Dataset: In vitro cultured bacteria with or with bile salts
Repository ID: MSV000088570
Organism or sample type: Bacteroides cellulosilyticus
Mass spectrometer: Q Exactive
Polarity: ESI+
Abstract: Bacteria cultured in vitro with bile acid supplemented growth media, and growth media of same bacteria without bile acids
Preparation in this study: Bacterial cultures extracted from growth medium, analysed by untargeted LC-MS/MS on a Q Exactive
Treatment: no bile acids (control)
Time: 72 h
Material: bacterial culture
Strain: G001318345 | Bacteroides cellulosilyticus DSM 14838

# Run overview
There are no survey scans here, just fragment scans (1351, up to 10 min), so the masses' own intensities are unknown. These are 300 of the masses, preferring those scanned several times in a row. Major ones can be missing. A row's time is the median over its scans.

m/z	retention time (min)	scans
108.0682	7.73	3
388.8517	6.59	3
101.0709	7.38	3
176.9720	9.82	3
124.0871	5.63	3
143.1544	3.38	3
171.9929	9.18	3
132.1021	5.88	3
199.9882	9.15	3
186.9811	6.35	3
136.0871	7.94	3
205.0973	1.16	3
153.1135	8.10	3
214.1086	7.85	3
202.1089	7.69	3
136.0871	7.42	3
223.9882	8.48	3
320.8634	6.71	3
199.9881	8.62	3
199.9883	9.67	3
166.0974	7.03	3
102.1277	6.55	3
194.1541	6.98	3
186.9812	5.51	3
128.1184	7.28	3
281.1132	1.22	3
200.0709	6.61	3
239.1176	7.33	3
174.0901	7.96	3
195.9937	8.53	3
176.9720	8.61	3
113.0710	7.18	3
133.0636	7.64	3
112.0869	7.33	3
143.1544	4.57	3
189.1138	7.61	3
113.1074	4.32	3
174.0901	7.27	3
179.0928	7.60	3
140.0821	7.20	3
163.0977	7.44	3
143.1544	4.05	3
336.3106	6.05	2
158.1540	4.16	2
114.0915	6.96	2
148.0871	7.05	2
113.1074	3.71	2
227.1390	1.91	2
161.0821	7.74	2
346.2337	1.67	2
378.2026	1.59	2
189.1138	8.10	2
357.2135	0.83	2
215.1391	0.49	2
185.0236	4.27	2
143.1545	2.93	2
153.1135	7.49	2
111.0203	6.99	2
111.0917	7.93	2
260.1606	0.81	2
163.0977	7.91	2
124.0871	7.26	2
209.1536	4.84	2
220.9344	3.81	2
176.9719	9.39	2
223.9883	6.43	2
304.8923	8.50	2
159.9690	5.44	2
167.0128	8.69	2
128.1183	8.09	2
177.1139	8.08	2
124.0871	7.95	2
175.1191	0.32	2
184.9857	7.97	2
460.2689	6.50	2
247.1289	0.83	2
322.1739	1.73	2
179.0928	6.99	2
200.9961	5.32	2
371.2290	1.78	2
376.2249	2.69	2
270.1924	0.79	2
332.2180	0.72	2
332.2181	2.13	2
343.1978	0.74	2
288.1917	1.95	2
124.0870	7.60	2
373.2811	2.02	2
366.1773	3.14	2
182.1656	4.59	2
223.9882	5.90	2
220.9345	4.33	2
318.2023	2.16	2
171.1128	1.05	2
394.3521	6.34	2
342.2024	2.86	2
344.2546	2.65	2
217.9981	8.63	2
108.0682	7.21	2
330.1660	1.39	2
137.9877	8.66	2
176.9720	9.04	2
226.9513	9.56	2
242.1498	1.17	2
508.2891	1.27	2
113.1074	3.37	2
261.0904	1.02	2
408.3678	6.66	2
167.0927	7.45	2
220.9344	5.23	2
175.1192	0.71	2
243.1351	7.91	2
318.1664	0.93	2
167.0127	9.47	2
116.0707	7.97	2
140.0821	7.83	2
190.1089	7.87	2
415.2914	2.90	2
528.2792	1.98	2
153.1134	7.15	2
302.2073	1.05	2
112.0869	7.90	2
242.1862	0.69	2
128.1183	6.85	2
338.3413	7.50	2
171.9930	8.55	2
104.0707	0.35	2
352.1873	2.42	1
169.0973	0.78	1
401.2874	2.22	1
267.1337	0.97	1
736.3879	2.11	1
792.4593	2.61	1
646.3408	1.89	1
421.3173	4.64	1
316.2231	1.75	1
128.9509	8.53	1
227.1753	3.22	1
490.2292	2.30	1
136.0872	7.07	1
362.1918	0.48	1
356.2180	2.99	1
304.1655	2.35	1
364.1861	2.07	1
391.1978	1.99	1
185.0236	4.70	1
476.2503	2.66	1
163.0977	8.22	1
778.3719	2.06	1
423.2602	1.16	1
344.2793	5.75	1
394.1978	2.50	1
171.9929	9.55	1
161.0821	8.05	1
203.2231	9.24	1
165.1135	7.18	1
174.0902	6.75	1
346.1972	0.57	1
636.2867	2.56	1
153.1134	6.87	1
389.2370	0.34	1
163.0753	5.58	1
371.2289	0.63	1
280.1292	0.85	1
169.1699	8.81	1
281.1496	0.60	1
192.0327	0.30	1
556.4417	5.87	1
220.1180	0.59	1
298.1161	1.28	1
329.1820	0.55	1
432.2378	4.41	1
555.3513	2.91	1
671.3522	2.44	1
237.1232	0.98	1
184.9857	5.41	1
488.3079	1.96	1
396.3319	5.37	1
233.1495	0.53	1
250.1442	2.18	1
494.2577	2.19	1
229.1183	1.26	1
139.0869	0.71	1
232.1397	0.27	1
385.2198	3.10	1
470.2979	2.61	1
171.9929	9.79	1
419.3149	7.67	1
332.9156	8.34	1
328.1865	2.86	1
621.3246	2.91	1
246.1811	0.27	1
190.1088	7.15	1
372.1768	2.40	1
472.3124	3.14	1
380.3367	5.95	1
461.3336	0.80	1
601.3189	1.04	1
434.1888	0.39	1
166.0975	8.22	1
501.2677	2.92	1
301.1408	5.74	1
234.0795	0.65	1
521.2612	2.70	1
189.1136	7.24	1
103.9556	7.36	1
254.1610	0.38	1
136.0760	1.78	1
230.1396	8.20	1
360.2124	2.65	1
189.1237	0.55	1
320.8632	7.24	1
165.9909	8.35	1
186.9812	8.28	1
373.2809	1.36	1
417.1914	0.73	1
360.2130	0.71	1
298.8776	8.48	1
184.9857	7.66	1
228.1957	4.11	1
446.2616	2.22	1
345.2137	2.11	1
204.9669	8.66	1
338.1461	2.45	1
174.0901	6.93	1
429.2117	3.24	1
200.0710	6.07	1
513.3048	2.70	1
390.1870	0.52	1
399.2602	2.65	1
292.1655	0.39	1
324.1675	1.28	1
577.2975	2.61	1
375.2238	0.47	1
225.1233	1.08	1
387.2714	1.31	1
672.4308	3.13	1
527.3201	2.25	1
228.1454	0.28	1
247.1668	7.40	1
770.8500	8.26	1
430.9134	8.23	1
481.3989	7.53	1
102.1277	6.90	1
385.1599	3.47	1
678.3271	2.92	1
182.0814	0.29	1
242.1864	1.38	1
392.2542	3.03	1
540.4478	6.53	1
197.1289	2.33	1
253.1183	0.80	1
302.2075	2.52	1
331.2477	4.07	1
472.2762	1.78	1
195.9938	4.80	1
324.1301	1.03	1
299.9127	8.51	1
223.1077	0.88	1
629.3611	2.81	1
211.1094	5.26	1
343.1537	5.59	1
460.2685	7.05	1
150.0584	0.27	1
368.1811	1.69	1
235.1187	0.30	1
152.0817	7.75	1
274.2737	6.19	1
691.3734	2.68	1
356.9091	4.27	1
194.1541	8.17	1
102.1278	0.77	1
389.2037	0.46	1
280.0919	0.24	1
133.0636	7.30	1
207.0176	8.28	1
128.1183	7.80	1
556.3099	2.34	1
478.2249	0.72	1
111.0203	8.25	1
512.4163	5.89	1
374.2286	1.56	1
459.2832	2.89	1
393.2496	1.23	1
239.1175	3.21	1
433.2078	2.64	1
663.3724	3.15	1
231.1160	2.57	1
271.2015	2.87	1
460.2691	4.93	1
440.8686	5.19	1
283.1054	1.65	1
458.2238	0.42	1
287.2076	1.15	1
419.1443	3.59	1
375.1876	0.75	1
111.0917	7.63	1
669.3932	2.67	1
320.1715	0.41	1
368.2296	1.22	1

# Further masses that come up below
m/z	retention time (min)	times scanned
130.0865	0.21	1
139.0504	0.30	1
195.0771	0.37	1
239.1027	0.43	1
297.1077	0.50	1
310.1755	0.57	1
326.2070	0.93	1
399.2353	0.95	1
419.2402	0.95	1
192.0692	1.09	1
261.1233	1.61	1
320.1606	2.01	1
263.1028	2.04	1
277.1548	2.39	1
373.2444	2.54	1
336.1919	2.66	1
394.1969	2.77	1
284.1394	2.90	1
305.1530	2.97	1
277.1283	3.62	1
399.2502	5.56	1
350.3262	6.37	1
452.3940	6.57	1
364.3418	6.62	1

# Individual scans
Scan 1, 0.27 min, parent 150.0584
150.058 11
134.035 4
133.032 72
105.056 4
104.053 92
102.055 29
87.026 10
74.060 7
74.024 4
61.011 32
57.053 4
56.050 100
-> [M+H]+, C5H11NO2S, S(C)CCC(N)C(=O)O, Methionine [level 2].
Peaks: 56.050 C3H6N+ (C2H6O2S lost); 61.011 C2H5S+ (C3H7NO2 lost); 74.024 C2H4NO2+ (C3H8S lost); 74.060 C3H8NO+ (C2H4OS lost); 87.026 C4H7S+ (CH5NO2 lost); 102.055 C4H8NO2+ (CH4S lost); 104.053 C4H10NS+ (CH2O2 lost); 133.032 C5H9O2S+ (NH3 lost); 150.058 C5H12NO2S+ precursor

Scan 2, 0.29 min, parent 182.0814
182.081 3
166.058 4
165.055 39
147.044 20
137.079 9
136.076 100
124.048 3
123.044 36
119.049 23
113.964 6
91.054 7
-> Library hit: Tyrosine; C9H11NO3; [M+H]+; c1(O)ccc(CC(N)C(=O)O)cc1.
Peaks: 91.054 C7H7+ (C2H5NO3 lost); 119.049 C8H7O+ (CH5NO2 lost); 123.044 C7H7O2+ (C2H5NO lost); 136.076 C8H10NO+ (CH2O2 lost); 147.044 C9H7O2+ (H2O + NH3 lost); 165.055 C9H9O3+ (NH3 lost); 182.081 C9H12NO3+ precursor

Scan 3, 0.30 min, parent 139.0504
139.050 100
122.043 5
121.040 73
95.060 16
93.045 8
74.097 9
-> Neutral formula C6H6N2O2 ([M+H]+); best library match Urocanic acid, SMILES OC(=O)C=Cc1c[nH]cn1.
Peaks: 93.045 C5H5N2+ (CH2O2 lost); 95.060 C5H7N2+ (CO2 lost); 121.040 C6H5N2O+ (H2O lost); 139.050 C6H7N2O2+ precursor

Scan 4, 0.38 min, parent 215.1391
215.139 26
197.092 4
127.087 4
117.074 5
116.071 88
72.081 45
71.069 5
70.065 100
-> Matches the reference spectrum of Valylproline. Formula C10H18N2O3, ion [M+H]+, structure CC(C)C(N)C(=O)N1CCCC1C(=O)O. The spectrum does not separate it from H-Pro-Val-OH (CC(C)C(NC(=O)C1CCCN1)C(=O)O).
Peaks: 70.065 C4H8N+; 72.081 C4H10N+; 116.071 C5H10NO2+ (C5H9NO lost); 127.087 C6H11N2O+ (C4H8O2 lost); 215.139 C10H19N2O3+ precursor

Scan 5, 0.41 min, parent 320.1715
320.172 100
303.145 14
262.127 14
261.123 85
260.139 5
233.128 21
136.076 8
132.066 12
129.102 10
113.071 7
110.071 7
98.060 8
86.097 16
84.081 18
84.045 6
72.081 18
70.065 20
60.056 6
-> Tentatively N=C(N)NCCCC1NC(=O)C(Cc2ccc(O)cc2)NC1=O or a related isomer (C15H21N5O3, [M+H]+). (p = 0.64).
Peaks: 70.065 C4H8N+; 72.081 C4H10N+; 84.045 C4H6NO+; 84.081 C5H10N+; 86.097 C5H12N+; 98.060 C5H8NO+; 110.071 C5H8N3+; 113.071 C5H9N2O+; 129.102 C6H13N2O+; 132.066 C5H10NO3+; 136.076 C8H10NO+; 233.128 C13H17N2O2+ (C2H5N3O lost); 260.139 C14H18N3O2+ (CH4N2O lost); 261.123 C14H17N2O3+ (CH5N3 lost); 303.145 C15H19N4O3+ (NH3 lost); 320.172 C15H22N5O3+ precursor

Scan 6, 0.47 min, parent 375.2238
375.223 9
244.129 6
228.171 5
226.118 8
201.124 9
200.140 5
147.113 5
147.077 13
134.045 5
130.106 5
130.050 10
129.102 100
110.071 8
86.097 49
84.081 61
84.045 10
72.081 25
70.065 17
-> Tentatively Asp-Lys-Leu, CC(C)CC(NC(=O)C(CCCCN)NC(=O)C(N)CC(=O)O)C(=O)O or a related isomer (C16H30N4O6, [M+H]+). (p = 0.52).
Peaks: 70.065 C4H8N+; 72.081 C4H10N+; 84.045 C4H6NO+; 84.081 C5H10N+; 86.097 C5H12N+; 110.071 C5H8N3+; 129.102 C6H13N2O+; 130.050 C5H8NO3+; 134.045 C4H8NO4+; 147.077 C5H11N2O3+; 147.113 C6H15N2O2+; 200.140 C9H18N3O2+; 201.124 C9H17N2O3+; 226.118 C10H16N3O3+; 228.171 C11H22N3O2+; 244.129 C10H18N3O4+; 375.223 C16H31N4O6+ precursor
Ranked candidates for C16H30N4O6 [M+H]+: Asp-Lys-Leu, CC(C)CC(NC(=O)C(CCCCN)NC(=O)C(N)CC(=O)O)C(=O)O: 9%; Asp-Lys-Ile, CCC(C)C(NC(=O)C(CCCCN)NC(=O)C(N)CC(=O)O)C(=O)O: 5%; not listed: 86%

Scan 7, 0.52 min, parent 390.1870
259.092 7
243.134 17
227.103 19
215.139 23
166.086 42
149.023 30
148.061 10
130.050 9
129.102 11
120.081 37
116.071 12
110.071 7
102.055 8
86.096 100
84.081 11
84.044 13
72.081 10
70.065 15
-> Tentatively Leu-Glu-Glu, CC(C)CC(N)C(=O)NC(CCC(=O)O)C(=O)NC(CCC(=O)O)C(=O)O or a related isomer (C16H27N3O8, [M+H]+). (p = 0.51).
Peaks: 70.065 C4H8N+; 72.081 C4H10N+; 84.044 C4H6NO+; 84.081 C5H10N+; 86.096 C5H12N+; 102.055 C4H8NO2+; 110.071 C5H8N3+; 116.071 C5H10NO2+; 120.081 C8H10N+; 129.102 C6H13N2O+; 130.050 C5H8NO3+; 148.061 C5H10NO4+; 149.023 C8H5O3+; 166.086 C9H12NO2+; 215.139 C10H19N2O3+; 227.103 C10H15N2O4+; 243.134 C11H19N2O4+; 259.092 C10H15N2O6+
Ranked candidates for C16H27N3O8 [M+H]+: Leu-Glu-Glu, CC(C)CC(N)C(=O)NC(CCC(=O)O)C(=O)NC(CCC(=O)O)C(=O)O: 12%; not listed: 88%

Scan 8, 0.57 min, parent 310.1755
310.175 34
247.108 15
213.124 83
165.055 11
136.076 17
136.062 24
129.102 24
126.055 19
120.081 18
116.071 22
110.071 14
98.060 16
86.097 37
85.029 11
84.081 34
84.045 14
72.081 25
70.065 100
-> Likely Pro-Pro-Pro, O=C(O)C1CCCN1C(=O)C1CCCN1C(=O)C1CCCN1 or a close isomer (C15H23N3O4, [M+H]+). (p = 0.75).
Peaks: 70.065 C4H8N+; 72.081 C4H10N+; 84.045 C4H6NO+; 84.081 C5H10N+; 85.029 C4H5O2+; 86.097 C5H12N+; 98.060 C5H8NO+; 110.071 C5H8N3+; 116.071 C5H10NO2+; 120.081 C8H10N+; 126.055 C6H8NO2+; 129.102 C6H13N2O+; 136.076 C8H10NO+; 165.055 C9H9O3+; 213.124 C10H17N2O3+ (C5H7NO lost); 247.108 C13H15N2O3+; 310.175 C15H24N3O4+ precursor

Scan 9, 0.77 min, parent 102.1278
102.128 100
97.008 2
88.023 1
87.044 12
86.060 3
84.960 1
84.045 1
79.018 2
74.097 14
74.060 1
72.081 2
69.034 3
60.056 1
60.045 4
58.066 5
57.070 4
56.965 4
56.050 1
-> [M+H]+ of C6H15N; best candidate, uncertain: Triethylamine, CCN(CC)CC.

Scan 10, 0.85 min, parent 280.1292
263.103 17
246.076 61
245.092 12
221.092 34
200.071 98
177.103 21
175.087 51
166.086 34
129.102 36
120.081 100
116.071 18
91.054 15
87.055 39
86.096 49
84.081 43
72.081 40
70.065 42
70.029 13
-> asparaginyl-phenylalanine, C13H17N3O4, [M+H]+, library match (level 2). SMILES NC(=O)CC(N)C(=O)NC(Cc1ccccc1)C(=O)O.
Peaks: 70.029 C3H4NO+; 70.065 C4H8N+; 72.081 C4H10N+; 84.081 C5H10N+; 86.096 C5H12N+; 87.055 C3H7N2O+; 91.054 C7H7+ benzyl/tropylium; 120.081 C8H10N+ phenylalanine immonium; 166.086 C9H12NO2+ from *NC(Cc1ccccc1)C(=O)O; 175.087 C10H11N2O+; 177.103 C10H13N2O+; 200.071 C12H10NO2+; 221.092 C11H13N2O3+ from *C(N)C(=O)NC(Cc1ccccc1)C(=O)O; 245.092 C13H13N2O3+ (H2O + NH3 lost); 263.103 C13H15N2O4+ (NH3 lost)

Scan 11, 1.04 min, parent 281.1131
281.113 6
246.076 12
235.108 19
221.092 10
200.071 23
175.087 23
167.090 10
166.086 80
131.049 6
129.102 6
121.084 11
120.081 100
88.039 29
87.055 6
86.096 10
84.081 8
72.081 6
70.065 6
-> Putatively Asp-Phe (C13H16N2O5, [M+H]+): NC(CC(=O)O)C(O)=NC(Cc1ccccc1)C(=O)O.
Peaks: 88.039 C3H6NO2+; 120.081 C8H10N+ phenylalanine immonium; 131.049 C9H7O+; 166.086 C9H12NO2+; 175.087 C10H11N2O+; 200.071 C12H10NO2+; 221.092 C11H13N2O3+ from *C(N)C(O)=NC(Cc1ccccc1)C(=O)O; 235.108 C12H15N2O3+ (CH2O2 lost); 246.076 C13H12NO4+ (H2O + NH3 lost); 281.113 C13H17N2O5+ precursor

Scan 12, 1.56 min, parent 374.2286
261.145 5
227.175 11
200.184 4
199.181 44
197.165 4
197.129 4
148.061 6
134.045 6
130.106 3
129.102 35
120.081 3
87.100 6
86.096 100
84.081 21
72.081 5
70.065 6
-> Tentatively Ile-Ile-Glu, CCC(C)C(N)C(=O)NC(C(=O)NC(CCC(=O)O)C(=O)O)C(C)CC or a related isomer (C17H31N3O6, [M+H]+). (p = 0.51).
Peaks: 70.065 C4H8N+; 72.081 C4H10N+; 84.081 C5H10N+; 86.096 C5H12N+; 129.102 C6H13N2O+; 134.045 C4H8NO4+; 148.061 C5H10NO4+; 197.165 C11H21N2O+; 199.181 C11H23N2O+; 227.175 C12H23N2O2+; 261.145 C11H21N2O5+
Ranked candidates for C17H31N3O6 [M+H]+: Ile-Ile-Glu, CCC(C)C(N)C(=O)NC(C(=O)NC(CCC(=O)O)C(=O)O)C(C)CC: 16%; Leu-Leu-Glu, CC(C)CC(N)C(=O)NC(CC(C)C)C(=O)NC(CCC(=O)O)C(=O)O: 10%; Ile-Leu-Glu, CCC(C)C(N)C(=O)NC(CC(C)C)C(=O)NC(CCC(=O)O)C(=O)O: 7%; Leu-Ile-Glu, CCC(C)C(NC(=O)C(N)CC(C)C)C(=O)NC(CCC(=O)O)C(=O)O: 5%; not listed: 62%

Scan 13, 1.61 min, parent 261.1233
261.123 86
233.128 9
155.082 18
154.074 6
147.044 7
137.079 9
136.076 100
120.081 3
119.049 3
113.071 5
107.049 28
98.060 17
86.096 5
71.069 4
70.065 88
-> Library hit: cyclo(tyrosyl-prolyl); C14H16N2O3; [M+H]+; O=C1C(Cc2ccc(O)cc2)N=C(O)C2CCCN12.
Peaks: 70.065 C4H8N+ pyrrolinium (proline/pyrrolidine immonium); 98.060 C5H8NO+; 107.049 C7H7O+ hydroxybenzyl; 113.071 C5H9N2O+; 119.049 C8H7O+; 136.076 C8H10NO+ tyrosine immonium; 147.044 C9H7O2+; 155.082 C7H11N2O2+ from *C1N=C(O)C2CCCN2C1=O; 233.128 C13H17N2O2+ (CO lost); 261.123 C14H17N2O3+ precursor

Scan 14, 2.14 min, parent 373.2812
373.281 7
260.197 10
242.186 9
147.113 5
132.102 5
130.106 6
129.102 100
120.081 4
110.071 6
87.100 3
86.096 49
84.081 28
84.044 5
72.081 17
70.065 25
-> Tentatively Lys-Ile-Leu, CCC(C)C(NC(=O)C(N)CCCCN)C(=O)NC(CC(C)C)C(=O)O or a related isomer (C18H36N4O4, [M+H]+). (p = 0.52). Class: Polypeptides.
Peaks: 70.065 C4H8N+; 72.081 C4H10N+; 84.044 C4H6NO+; 84.081 C5H10N+; 86.096 C5H12N+; 110.071 C5H8N3+; 120.081 C8H10N+; 129.102 C6H13N2O+; 132.102 C6H14NO2+; 147.113 C6H15N2O2+; 242.186 C12H24N3O2+; 260.197 C12H26N3O3+; 373.281 C18H37N4O4+ precursor

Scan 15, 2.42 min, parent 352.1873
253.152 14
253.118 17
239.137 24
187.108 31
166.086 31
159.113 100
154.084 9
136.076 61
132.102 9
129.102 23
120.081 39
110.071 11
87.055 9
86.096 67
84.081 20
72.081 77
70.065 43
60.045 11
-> Tentatively Val-Ser-Phe, CC(C)C(N)C(=O)NC(CO)C(=O)NC(Cc1ccccc1)C(=O)O or a related isomer (C17H25N3O5, [M+H]+). (p = 0.70).
Peaks: 60.045 C2H6NO+; 70.065 C4H8N+; 72.081 C4H10N+; 84.081 C5H10N+; 86.096 C5H12N+; 87.055 C3H7N2O+; 110.071 C5H8N3+; 120.081 C8H10N+; 129.102 C6H13N2O+; 132.102 C6H14NO2+; 136.076 C8H10NO+; 159.113 C7H15N2O2+; 166.086 C9H12NO2+; 187.108 C8H15N2O3+; 253.118 C12H17N2O4+ (C5H9NO lost)

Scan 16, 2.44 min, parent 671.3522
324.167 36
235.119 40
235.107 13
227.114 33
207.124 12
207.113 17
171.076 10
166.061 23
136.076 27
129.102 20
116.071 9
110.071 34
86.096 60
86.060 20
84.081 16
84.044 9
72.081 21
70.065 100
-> Tentatively Tyr-Ala-Leu-Pro-His-Ala, CC(C)CC(NC(=O)C(C)NC(=O)C(N)Cc1ccc(O)cc1)C(=O)N1CCCC1C(=O)NC(Cc1cnc[nH]1)C(=O)NC(C)C(=O)O or a related isomer (C32H46N8O8, [M+H]+). (p = 0.51).
Peaks: 70.065 C4H8N+; 72.081 C4H10N+; 84.044 C4H6NO+; 84.081 C5H10N+; 86.060 C4H8NO+; 86.096 C5H12N+; 110.071 C5H8N3+; 116.071 C5H10NO2+; 129.102 C6H13N2O+; 136.076 C8H10NO+; 166.061 C7H8N3O2+; 171.076 C7H11N2O3+; 207.113 C11H15N2O2+; 207.124 C10H15N4O+; 235.107 C12H15N2O3+; 235.119 C11H15N4O2+
Ranked candidates for C32H46N8O8 [M+H]+: Tyr-Ala-Leu-Pro-His-Ala, CC(C)CC(NC(=O)C(C)NC(=O)C(N)Cc1ccc(O)cc1)C(=O)N1CCCC1C(=O)NC(Cc1cnc[nH]1)C(=O)NC(C)C(=O)O: 24%; not listed: 76%

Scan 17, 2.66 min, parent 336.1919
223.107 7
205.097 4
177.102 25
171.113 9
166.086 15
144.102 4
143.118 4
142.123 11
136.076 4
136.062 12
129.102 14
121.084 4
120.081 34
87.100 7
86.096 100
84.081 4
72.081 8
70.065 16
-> Tentatively Ile-Gly-Phe, CCC(C)C(N)C(=O)NCC(=O)NC(Cc1ccccc1)C(=O)O or a related isomer (C17H25N3O4, [M+H]+). (p = 0.58).
Peaks: 70.065 C4H8N+; 72.081 C4H10N+; 84.081 C5H10N+; 86.096 C5H12N+; 120.081 C8H10N+; 129.102 C6H13N2O+; 136.076 C8H10NO+; 142.123 C8H16NO+; 166.086 C9H12NO2+; 171.113 C8H15N2O2+; 177.102 C10H13N2O+; 205.097 C11H13N2O2+; 223.107 C11H15N2O3+

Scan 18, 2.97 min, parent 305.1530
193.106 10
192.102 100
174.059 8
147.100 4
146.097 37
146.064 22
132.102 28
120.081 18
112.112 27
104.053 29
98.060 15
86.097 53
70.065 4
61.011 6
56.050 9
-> Tentatively N-acetyl-methionyl-leucine, CSCCC(NC(C)=O)C(=O)NC(CC(C)C)C(=O)O or a related isomer (C13H24N2O4S, [M+H]+). (p = 0.51).
Peaks: 56.050 C3H6N+; 61.011 C2H5S+; 70.065 C4H8N+; 86.097 C5H12N+; 98.060 C5H8NO+; 104.053 C4H10NS+; 112.112 C7H14N+; 120.081 C8H10N+; 132.102 C6H14NO2+; 146.064 C6H12NOS+; 146.097 C10H12N+; 174.059 C7H12NO2S+; 192.102 C11H14NO2+
Ranked candidates for C13H24N2O4S [M+H]+: N-acetyl-methionyl-leucine, CSCCC(NC(C)=O)C(=O)NC(CC(C)C)C(=O)O: 30%; N-acetyl-methionyl-isoleucine, CCC(C)C(NC(=O)C(CCSC)NC(C)=O)C(=O)O: 16%; not listed: 54%

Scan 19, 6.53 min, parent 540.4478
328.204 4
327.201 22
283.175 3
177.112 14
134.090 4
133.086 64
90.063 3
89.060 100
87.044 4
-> Tentatively CCCCCCCCCCCCCCOCCOCCOCCOCCOCCOCCOCCO or a related isomer (C28H58O8, [M+NH4]+). (p = 0.59).
Peaks: 327.201 C14H31O8+

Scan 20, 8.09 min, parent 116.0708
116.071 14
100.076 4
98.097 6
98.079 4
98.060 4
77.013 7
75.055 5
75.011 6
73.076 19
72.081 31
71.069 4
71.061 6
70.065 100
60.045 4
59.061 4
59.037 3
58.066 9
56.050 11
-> [M+H]+ of C5H9NO2, probably Proline, O=C(O)C1CCCN1. (p = 0.71).
Peaks: 56.050 C3H6N+ (C2H4O2 lost); 58.066 C3H8N+ (C2H2O2 lost); 60.045 C2H6NO+ (C3H4O lost); 70.065 C4H8N+ pyrrolinium (proline/pyrrolidine immonium); 72.081 C4H10N+ (CO2 lost); 116.071 C5H10NO2+ precursor
Ranked candidates for C5H9NO2 [M+H]+: Proline, O=C(O)C1CCCN1: 71%; 2-(prop-1-enylamino)acetic acid, CC=CNCC(=O)O: 5%; not listed: 24%

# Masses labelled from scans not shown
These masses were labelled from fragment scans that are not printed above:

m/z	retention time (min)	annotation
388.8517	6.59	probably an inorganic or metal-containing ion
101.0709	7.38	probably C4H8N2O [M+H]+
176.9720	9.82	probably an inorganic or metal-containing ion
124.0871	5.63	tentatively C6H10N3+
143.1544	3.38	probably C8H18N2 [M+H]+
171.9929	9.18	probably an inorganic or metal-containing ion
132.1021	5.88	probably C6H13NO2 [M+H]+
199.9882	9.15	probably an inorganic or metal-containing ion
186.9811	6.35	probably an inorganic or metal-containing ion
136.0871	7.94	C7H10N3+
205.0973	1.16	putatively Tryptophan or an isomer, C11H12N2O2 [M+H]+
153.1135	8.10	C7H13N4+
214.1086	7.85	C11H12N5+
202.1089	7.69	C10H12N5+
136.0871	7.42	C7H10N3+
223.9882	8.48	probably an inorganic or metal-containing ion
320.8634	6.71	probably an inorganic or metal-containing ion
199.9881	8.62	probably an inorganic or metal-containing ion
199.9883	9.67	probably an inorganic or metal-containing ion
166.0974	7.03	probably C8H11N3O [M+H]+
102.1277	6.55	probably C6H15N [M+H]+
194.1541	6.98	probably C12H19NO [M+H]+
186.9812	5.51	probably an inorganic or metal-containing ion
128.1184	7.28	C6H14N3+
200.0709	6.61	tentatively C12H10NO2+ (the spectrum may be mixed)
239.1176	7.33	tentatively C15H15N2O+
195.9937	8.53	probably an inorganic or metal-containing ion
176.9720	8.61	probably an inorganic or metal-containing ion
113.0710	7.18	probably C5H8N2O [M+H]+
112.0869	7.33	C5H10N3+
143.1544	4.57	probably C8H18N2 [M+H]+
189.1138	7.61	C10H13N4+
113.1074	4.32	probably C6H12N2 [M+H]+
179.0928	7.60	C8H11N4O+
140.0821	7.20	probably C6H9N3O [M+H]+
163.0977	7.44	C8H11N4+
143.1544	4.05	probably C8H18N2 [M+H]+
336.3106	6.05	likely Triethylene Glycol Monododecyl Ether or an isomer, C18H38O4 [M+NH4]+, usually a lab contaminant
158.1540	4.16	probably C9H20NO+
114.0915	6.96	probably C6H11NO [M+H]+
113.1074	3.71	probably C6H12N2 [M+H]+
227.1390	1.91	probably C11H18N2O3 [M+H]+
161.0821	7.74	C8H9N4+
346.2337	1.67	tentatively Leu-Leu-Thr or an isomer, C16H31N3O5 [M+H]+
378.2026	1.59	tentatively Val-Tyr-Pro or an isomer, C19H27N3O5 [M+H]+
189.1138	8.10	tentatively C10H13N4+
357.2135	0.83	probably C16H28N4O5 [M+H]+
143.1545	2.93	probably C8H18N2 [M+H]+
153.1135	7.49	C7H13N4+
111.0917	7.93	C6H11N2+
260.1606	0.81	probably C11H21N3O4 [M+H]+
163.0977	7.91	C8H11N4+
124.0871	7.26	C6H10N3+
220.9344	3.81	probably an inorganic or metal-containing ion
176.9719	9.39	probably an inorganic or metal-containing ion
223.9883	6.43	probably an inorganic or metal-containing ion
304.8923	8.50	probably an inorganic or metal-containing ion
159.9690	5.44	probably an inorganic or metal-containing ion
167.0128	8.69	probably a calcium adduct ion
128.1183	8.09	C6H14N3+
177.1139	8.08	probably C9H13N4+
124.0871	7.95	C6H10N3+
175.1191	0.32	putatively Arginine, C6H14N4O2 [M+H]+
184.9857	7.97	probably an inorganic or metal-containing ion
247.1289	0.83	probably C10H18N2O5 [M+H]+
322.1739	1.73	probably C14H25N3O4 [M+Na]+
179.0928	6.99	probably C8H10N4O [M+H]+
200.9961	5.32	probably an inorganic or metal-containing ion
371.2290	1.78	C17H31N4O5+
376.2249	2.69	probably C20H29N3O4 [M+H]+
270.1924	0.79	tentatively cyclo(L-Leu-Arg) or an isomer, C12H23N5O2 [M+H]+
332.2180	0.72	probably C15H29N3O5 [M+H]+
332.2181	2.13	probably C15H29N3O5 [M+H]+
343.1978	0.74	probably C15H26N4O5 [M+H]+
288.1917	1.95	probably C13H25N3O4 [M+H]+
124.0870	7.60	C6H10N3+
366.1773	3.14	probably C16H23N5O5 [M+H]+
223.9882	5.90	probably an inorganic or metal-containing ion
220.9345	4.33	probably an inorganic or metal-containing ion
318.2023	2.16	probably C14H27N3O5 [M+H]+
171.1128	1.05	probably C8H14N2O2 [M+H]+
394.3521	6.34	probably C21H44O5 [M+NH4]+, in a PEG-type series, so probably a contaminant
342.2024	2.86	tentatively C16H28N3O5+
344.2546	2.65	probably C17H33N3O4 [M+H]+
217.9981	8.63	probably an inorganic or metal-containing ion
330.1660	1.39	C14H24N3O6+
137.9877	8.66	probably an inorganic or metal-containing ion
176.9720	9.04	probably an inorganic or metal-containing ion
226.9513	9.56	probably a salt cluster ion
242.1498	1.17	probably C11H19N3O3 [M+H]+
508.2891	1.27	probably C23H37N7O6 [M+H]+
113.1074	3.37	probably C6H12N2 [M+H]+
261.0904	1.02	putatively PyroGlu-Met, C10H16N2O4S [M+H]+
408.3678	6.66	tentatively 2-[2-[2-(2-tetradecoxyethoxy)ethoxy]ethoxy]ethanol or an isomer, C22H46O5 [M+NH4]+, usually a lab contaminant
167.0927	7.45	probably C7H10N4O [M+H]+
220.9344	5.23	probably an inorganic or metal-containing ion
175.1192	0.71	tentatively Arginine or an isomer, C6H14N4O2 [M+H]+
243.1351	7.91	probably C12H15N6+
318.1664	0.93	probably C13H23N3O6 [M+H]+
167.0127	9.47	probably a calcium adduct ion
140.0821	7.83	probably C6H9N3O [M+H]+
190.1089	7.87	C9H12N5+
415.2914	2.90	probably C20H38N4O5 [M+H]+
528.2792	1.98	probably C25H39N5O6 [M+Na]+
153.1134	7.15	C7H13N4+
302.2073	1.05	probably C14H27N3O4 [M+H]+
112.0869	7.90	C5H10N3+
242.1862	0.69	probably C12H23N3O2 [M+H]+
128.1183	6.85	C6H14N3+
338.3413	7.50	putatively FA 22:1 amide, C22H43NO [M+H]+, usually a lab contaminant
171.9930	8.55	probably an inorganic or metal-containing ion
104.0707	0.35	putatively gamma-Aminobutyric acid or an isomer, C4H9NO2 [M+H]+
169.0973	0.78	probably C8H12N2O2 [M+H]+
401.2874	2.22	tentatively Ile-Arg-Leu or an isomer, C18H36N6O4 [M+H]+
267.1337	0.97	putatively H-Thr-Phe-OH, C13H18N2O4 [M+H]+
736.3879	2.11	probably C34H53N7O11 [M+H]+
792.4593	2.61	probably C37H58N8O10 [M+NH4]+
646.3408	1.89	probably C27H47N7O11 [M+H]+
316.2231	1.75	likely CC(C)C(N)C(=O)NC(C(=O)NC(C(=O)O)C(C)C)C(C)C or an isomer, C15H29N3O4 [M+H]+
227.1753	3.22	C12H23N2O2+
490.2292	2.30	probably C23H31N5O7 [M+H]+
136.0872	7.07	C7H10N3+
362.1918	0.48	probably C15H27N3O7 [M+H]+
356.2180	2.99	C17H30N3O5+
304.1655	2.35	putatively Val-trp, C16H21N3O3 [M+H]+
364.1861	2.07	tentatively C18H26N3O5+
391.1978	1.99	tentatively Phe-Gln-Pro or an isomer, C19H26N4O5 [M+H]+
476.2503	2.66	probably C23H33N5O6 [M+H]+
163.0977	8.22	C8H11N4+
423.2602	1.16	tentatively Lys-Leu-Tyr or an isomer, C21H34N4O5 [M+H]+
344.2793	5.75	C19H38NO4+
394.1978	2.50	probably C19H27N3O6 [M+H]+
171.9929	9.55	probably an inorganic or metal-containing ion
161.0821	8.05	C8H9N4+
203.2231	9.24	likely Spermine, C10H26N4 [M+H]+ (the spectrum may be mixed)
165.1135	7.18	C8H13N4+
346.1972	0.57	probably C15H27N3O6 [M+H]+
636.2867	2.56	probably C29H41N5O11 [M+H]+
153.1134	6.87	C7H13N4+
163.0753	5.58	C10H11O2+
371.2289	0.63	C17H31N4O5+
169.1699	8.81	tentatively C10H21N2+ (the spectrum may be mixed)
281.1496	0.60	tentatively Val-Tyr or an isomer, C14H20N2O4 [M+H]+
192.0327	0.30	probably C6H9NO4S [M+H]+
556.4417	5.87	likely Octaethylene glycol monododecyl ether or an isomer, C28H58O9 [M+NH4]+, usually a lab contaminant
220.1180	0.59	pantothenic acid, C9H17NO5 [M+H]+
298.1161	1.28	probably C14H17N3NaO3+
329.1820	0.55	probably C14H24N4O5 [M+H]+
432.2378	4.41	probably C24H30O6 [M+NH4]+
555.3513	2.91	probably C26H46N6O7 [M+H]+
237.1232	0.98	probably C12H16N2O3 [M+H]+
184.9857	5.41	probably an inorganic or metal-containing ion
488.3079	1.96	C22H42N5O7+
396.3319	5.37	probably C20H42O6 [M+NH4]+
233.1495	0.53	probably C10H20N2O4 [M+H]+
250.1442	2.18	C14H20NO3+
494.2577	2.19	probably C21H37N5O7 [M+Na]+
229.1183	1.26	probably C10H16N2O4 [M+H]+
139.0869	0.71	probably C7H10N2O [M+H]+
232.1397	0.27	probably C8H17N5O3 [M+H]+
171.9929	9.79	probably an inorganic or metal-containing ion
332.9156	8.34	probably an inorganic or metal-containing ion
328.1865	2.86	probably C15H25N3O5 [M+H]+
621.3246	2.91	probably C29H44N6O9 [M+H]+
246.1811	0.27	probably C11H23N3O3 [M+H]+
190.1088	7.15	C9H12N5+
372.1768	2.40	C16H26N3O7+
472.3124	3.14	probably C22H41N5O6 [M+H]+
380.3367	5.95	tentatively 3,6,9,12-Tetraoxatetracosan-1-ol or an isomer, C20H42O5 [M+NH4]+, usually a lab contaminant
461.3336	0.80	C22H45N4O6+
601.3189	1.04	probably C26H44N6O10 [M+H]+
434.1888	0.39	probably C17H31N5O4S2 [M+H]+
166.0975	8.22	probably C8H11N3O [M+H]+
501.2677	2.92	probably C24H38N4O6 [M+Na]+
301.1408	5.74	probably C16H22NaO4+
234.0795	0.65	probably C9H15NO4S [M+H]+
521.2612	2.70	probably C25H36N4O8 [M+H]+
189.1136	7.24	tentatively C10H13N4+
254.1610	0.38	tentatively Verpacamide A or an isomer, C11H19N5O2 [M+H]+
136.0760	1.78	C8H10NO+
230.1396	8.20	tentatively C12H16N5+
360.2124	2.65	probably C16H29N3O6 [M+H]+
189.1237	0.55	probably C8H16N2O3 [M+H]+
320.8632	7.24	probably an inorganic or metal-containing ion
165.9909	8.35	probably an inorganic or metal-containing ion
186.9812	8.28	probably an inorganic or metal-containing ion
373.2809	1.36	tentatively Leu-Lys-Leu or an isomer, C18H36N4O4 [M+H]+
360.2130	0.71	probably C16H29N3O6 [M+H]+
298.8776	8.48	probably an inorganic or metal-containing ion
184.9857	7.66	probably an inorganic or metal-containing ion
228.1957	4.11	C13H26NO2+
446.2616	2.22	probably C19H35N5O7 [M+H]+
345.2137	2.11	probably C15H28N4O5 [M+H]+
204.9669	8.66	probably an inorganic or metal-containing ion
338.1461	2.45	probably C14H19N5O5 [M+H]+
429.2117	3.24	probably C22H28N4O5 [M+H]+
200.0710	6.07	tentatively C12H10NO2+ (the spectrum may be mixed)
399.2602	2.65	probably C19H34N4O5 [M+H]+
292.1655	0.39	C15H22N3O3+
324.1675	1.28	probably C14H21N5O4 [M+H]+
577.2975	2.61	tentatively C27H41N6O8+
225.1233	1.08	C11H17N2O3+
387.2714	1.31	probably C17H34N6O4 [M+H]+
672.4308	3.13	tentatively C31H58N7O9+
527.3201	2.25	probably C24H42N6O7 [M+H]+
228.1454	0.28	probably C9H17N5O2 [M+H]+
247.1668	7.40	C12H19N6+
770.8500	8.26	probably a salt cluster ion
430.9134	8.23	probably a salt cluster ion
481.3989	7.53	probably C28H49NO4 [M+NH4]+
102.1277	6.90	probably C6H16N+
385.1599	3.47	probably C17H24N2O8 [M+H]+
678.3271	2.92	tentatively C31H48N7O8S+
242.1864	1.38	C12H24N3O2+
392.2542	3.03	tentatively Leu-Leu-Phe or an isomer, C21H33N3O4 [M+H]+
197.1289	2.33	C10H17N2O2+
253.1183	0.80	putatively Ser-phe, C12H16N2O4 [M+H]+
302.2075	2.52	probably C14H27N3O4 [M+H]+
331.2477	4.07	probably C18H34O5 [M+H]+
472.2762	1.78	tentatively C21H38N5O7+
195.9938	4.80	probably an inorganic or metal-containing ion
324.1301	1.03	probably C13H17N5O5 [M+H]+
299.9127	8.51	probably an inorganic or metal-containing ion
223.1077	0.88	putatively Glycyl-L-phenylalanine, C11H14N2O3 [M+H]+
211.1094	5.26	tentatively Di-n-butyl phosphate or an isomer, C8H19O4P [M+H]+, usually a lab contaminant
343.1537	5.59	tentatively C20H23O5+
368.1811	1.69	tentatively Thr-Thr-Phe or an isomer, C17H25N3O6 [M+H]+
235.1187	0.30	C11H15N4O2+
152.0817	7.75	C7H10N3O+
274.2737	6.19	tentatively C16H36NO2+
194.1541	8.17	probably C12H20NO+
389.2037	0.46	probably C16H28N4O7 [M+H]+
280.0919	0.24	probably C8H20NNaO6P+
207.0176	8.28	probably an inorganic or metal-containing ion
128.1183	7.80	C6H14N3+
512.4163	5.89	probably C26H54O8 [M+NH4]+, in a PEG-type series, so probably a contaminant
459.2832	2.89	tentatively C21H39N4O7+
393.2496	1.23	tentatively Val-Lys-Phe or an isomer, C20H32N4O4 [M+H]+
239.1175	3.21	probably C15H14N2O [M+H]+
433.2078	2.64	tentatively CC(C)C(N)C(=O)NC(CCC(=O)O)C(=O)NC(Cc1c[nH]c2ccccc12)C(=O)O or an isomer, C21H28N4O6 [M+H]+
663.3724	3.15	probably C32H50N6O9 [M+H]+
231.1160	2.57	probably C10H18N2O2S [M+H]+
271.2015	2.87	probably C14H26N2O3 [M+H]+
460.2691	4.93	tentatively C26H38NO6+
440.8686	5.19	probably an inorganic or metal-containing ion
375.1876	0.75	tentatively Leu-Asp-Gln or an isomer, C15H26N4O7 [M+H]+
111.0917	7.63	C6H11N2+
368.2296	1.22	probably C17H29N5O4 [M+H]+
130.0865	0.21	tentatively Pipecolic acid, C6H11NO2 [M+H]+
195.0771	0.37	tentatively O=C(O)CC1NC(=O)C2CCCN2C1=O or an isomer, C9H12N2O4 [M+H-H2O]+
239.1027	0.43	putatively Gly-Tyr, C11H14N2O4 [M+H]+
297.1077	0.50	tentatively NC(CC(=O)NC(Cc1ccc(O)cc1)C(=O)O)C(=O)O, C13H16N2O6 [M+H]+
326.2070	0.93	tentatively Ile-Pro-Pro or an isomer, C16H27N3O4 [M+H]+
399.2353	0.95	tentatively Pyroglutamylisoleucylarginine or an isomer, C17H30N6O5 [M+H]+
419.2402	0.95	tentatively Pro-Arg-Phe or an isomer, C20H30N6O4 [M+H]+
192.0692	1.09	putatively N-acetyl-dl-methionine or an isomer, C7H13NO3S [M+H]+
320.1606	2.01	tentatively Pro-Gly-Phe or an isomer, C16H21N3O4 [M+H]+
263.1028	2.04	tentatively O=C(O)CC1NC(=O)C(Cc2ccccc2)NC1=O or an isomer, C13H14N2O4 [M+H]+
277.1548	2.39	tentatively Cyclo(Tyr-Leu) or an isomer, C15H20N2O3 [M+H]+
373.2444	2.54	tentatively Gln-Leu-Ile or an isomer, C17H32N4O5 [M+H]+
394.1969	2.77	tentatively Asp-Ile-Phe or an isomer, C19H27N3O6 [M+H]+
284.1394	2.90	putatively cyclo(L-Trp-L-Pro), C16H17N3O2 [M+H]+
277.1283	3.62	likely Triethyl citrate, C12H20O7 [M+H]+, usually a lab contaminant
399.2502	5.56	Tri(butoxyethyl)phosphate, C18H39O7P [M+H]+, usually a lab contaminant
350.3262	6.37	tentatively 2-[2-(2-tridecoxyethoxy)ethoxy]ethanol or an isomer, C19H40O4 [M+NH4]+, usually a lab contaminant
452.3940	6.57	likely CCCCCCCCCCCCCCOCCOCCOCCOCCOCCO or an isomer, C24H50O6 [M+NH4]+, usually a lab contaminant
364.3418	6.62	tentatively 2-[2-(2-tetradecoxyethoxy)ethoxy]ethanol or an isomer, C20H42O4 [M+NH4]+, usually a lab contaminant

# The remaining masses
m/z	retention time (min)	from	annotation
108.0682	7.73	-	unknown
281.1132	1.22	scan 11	putatively Asp-Phe, C13H16N2O5 [M+H]+
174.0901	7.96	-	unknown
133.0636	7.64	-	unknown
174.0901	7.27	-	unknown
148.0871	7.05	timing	probably [M+H-H2O]+ of the molecule that gives 166.0974 (C8H11N3O)
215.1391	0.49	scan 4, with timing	putatively Valylproline or an isomer, C10H18N2O3 [M+H]+, though it may just be [M+H-H2O]+ of the molecule that gives 233.1495 (C10H20N2O4)
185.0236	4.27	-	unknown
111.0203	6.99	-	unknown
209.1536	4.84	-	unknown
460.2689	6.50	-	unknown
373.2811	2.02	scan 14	tentatively Lys-Ile-Leu or an isomer, C18H36N4O4 [M+H]+
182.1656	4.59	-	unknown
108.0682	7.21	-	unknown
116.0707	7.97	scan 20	likely Proline, C5H9NO2 [M+H]+
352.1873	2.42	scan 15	tentatively Val-Ser-Phe or an isomer, C17H25N3O5 [M+H]+
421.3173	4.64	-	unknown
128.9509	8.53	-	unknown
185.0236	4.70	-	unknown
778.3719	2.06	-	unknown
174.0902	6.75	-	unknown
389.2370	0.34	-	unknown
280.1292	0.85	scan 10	putatively asparaginyl-phenylalanine, C13H17N3O4 [M+H]+
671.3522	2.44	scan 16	tentatively Tyr-Ala-Leu-Pro-His-Ala or an isomer, C32H46N8O8 [M+H]+
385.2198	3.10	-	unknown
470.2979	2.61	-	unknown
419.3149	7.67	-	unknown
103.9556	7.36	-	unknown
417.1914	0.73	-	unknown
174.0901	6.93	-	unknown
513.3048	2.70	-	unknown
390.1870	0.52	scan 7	tentatively Leu-Glu-Glu or an isomer, C16H27N3O8 [M+H]+
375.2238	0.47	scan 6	tentatively Asp-Lys-Leu or an isomer, C16H30N4O6 [M+H]+
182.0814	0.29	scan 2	putatively Tyrosine, C9H11NO3 [M+H]+
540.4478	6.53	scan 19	tentatively CCCCCCCCCCCCCCOCCOCCOCCOCCOCCOCCOCCO or an isomer, C28H58O8 [M+NH4]+, usually a lab contaminant
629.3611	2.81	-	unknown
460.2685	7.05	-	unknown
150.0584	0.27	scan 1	putatively Methionine, C5H11NO2S [M+H]+
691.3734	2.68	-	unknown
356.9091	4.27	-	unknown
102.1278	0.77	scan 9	tentatively Triethylamine, C6H15N [M+H]+, usually a lab contaminant
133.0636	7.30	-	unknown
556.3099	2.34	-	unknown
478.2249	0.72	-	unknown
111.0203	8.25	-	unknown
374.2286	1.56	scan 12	tentatively Ile-Ile-Glu or an isomer, C17H31N3O6 [M+H]+
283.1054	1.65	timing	probably [M+Na]+ of the molecule that gives 261.1233 (putatively cyclo(tyrosyl-prolyl))
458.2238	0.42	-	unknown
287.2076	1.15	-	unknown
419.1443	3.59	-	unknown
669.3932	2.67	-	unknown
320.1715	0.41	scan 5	tentatively N=C(N)NCCCC1NC(=O)C(Cc2ccc(O)cc2)NC1=O or an isomer, C15H21N5O3 [M+H]+
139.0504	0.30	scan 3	putatively Urocanic acid, C6H6N2O2 [M+H]+
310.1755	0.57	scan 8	likely Pro-Pro-Pro or an isomer, C15H23N3O4 [M+H]+
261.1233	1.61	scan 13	putatively cyclo(tyrosyl-prolyl), C14H16N2O3 [M+H]+
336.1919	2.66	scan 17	tentatively Ile-Gly-Phe or an isomer, C17H25N3O4 [M+H]+
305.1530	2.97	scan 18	tentatively N-acetyl-methionyl-leucine or an isomer, C13H24N2O4S [M+H]+

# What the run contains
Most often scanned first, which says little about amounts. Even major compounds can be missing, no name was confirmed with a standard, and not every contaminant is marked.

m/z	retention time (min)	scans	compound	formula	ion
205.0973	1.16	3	putatively Tryptophan or an isomer	C11H12N2O2	[M+H]+
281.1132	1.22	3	putatively Asp-Phe	C13H16N2O5	[M+H]+
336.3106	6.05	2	likely Triethylene Glycol Monododecyl Ether or an isomer, usually a lab contaminant	C18H38O4	[M+NH4]+
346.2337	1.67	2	tentatively Leu-Leu-Thr or an isomer	C16H31N3O5	[M+H]+
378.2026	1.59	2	tentatively Val-Tyr-Pro or an isomer	C19H27N3O5	[M+H]+
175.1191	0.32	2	putatively Arginine	C6H14N4O2	[M+H]+
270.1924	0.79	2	tentatively cyclo(L-Leu-Arg) or an isomer	C12H23N5O2	[M+H]+
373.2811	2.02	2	tentatively Lys-Ile-Leu or an isomer	C18H36N4O4	[M+H]+
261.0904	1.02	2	putatively PyroGlu-Met	C10H16N2O4S	[M+H]+
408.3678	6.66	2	tentatively 2-[2-[2-(2-tetradecoxyethoxy)ethoxy]ethoxy]ethanol or an isomer, usually a lab contaminant	C22H46O5	[M+NH4]+
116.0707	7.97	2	likely Proline	C5H9NO2	[M+H]+
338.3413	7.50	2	putatively FA 22:1 amide, usually a lab contaminant	C22H43NO	[M+H]+
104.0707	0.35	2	putatively gamma-Aminobutyric acid or an isomer	C4H9NO2	[M+H]+
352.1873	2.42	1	tentatively Val-Ser-Phe or an isomer	C17H25N3O5	[M+H]+
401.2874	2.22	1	tentatively Ile-Arg-Leu or an isomer	C18H36N6O4	[M+H]+
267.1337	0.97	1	putatively H-Thr-Phe-OH	C13H18N2O4	[M+H]+
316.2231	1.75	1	likely CC(C)C(N)C(=O)NC(C(=O)NC(C(=O)O)C(C)C)C(C)C or an isomer	C15H29N3O4	[M+H]+
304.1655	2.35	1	putatively Val-trp	C16H21N3O3	[M+H]+
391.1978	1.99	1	tentatively Phe-Gln-Pro or an isomer	C19H26N4O5	[M+H]+
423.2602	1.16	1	tentatively Lys-Leu-Tyr or an isomer	C21H34N4O5	[M+H]+
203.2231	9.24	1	likely Spermine (the spectrum may be mixed)	C10H26N4	[M+H]+
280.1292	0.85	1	putatively asparaginyl-phenylalanine	C13H17N3O4	[M+H]+
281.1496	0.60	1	tentatively Val-Tyr or an isomer	C14H20N2O4	[M+H]+
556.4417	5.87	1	likely Octaethylene glycol monododecyl ether or an isomer, usually a lab contaminant	C28H58O9	[M+NH4]+
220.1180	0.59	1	pantothenic acid	C9H17NO5	[M+H]+
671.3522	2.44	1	tentatively Tyr-Ala-Leu-Pro-His-Ala or an isomer	C32H46N8O8	[M+H]+
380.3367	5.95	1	tentatively 3,6,9,12-Tetraoxatetracosan-1-ol or an isomer, usually a lab contaminant	C20H42O5	[M+NH4]+
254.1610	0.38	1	tentatively Verpacamide A or an isomer	C11H19N5O2	[M+H]+
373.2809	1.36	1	tentatively Leu-Lys-Leu or an isomer	C18H36N4O4	[M+H]+
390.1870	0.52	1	tentatively Leu-Glu-Glu or an isomer	C16H27N3O8	[M+H]+
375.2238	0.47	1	tentatively Asp-Lys-Leu or an isomer	C16H30N4O6	[M+H]+
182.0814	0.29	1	putatively Tyrosine	C9H11NO3	[M+H]+
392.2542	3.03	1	tentatively Leu-Leu-Phe or an isomer	C21H33N3O4	[M+H]+
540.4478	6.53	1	tentatively CCCCCCCCCCCCCCOCCOCCOCCOCCOCCOCCOCCO or an isomer, usually a lab contaminant	C28H58O8	[M+NH4]+
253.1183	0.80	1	putatively Ser-phe	C12H16N2O4	[M+H]+
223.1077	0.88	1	putatively Glycyl-L-phenylalanine	C11H14N2O3	[M+H]+
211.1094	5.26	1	tentatively Di-n-butyl phosphate or an isomer, usually a lab contaminant	C8H19O4P	[M+H]+
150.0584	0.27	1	putatively Methionine	C5H11NO2S	[M+H]+
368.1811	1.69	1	tentatively Thr-Thr-Phe or an isomer	C17H25N3O6	[M+H]+
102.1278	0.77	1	tentatively Triethylamine, usually a lab contaminant	C6H15N	[M+H]+
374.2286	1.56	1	tentatively Ile-Ile-Glu or an isomer	C17H31N3O6	[M+H]+
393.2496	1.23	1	tentatively Val-Lys-Phe or an isomer	C20H32N4O4	[M+H]+
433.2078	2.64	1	tentatively CC(C)C(N)C(=O)NC(CCC(=O)O)C(=O)NC(Cc1c[nH]c2ccccc12)C(=O)O or an isomer	C21H28N4O6	[M+H]+
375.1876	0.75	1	tentatively Leu-Asp-Gln or an isomer	C15H26N4O7	[M+H]+
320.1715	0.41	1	tentatively N=C(N)NCCCC1NC(=O)C(Cc2ccc(O)cc2)NC1=O or an isomer	C15H21N5O3	[M+H]+
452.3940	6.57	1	likely CCCCCCCCCCCCCCOCCOCCOCCOCCOCCO or an isomer, usually a lab contaminant	C24H50O6	[M+NH4]+
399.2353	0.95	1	tentatively Pyroglutamylisoleucylarginine or an isomer	C17H30N6O5	[M+H]+
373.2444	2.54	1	tentatively Gln-Leu-Ile or an isomer	C17H32N4O5	[M+H]+
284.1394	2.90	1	putatively cyclo(L-Trp-L-Pro)	C16H17N3O2	[M+H]+
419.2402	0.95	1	tentatively Pro-Arg-Phe or an isomer	C20H30N6O4	[M+H]+
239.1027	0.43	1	putatively Gly-Tyr	C11H14N2O4	[M+H]+
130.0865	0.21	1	tentatively Pipecolic acid	C6H11NO2	[M+H]+
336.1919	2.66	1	tentatively Ile-Gly-Phe or an isomer	C17H25N3O4	[M+H]+
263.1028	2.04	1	tentatively O=C(O)CC1NC(=O)C(Cc2ccccc2)NC1=O or an isomer	C13H14N2O4	[M+H]+
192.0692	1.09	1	putatively N-acetyl-dl-methionine or an isomer	C7H13NO3S	[M+H]+
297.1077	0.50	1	tentatively NC(CC(=O)NC(Cc1ccc(O)cc1)C(=O)O)C(=O)O	C13H16N2O6	[M+H]+
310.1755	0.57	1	likely Pro-Pro-Pro or an isomer	C15H23N3O4	[M+H]+
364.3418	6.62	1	tentatively 2-[2-(2-tetradecoxyethoxy)ethoxy]ethanol or an isomer, usually a lab contaminant	C20H42O4	[M+NH4]+
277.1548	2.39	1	tentatively Cyclo(Tyr-Leu) or an isomer	C15H20N2O3	[M+H]+
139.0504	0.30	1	putatively Urocanic acid	C6H6N2O2	[M+H]+
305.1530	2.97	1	tentatively N-acetyl-methionyl-leucine or an isomer	C13H24N2O4S	[M+H]+
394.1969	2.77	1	tentatively Asp-Ile-Phe or an isomer	C19H27N3O6	[M+H]+
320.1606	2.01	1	tentatively Pro-Gly-Phe or an isomer	C16H21N3O4	[M+H]+
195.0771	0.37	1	tentatively O=C(O)CC1NC(=O)C2CCCN2C1=O or an isomer	C9H12N2O4	[M+H-H2O]+
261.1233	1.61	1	putatively cyclo(tyrosyl-prolyl)	C14H16N2O3	[M+H]+
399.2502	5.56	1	Tri(butoxyethyl)phosphate, usually a lab contaminant	C18H39O7P	[M+H]+
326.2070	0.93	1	tentatively Ile-Pro-Pro or an isomer	C16H27N3O4	[M+H]+
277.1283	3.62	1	likely Triethyl citrate, usually a lab contaminant	C12H20O7	[M+H]+
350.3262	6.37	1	tentatively 2-[2-(2-tridecoxyethoxy)ethoxy]ethanol or an isomer, usually a lab contaminant	C19H40O4	[M+NH4]+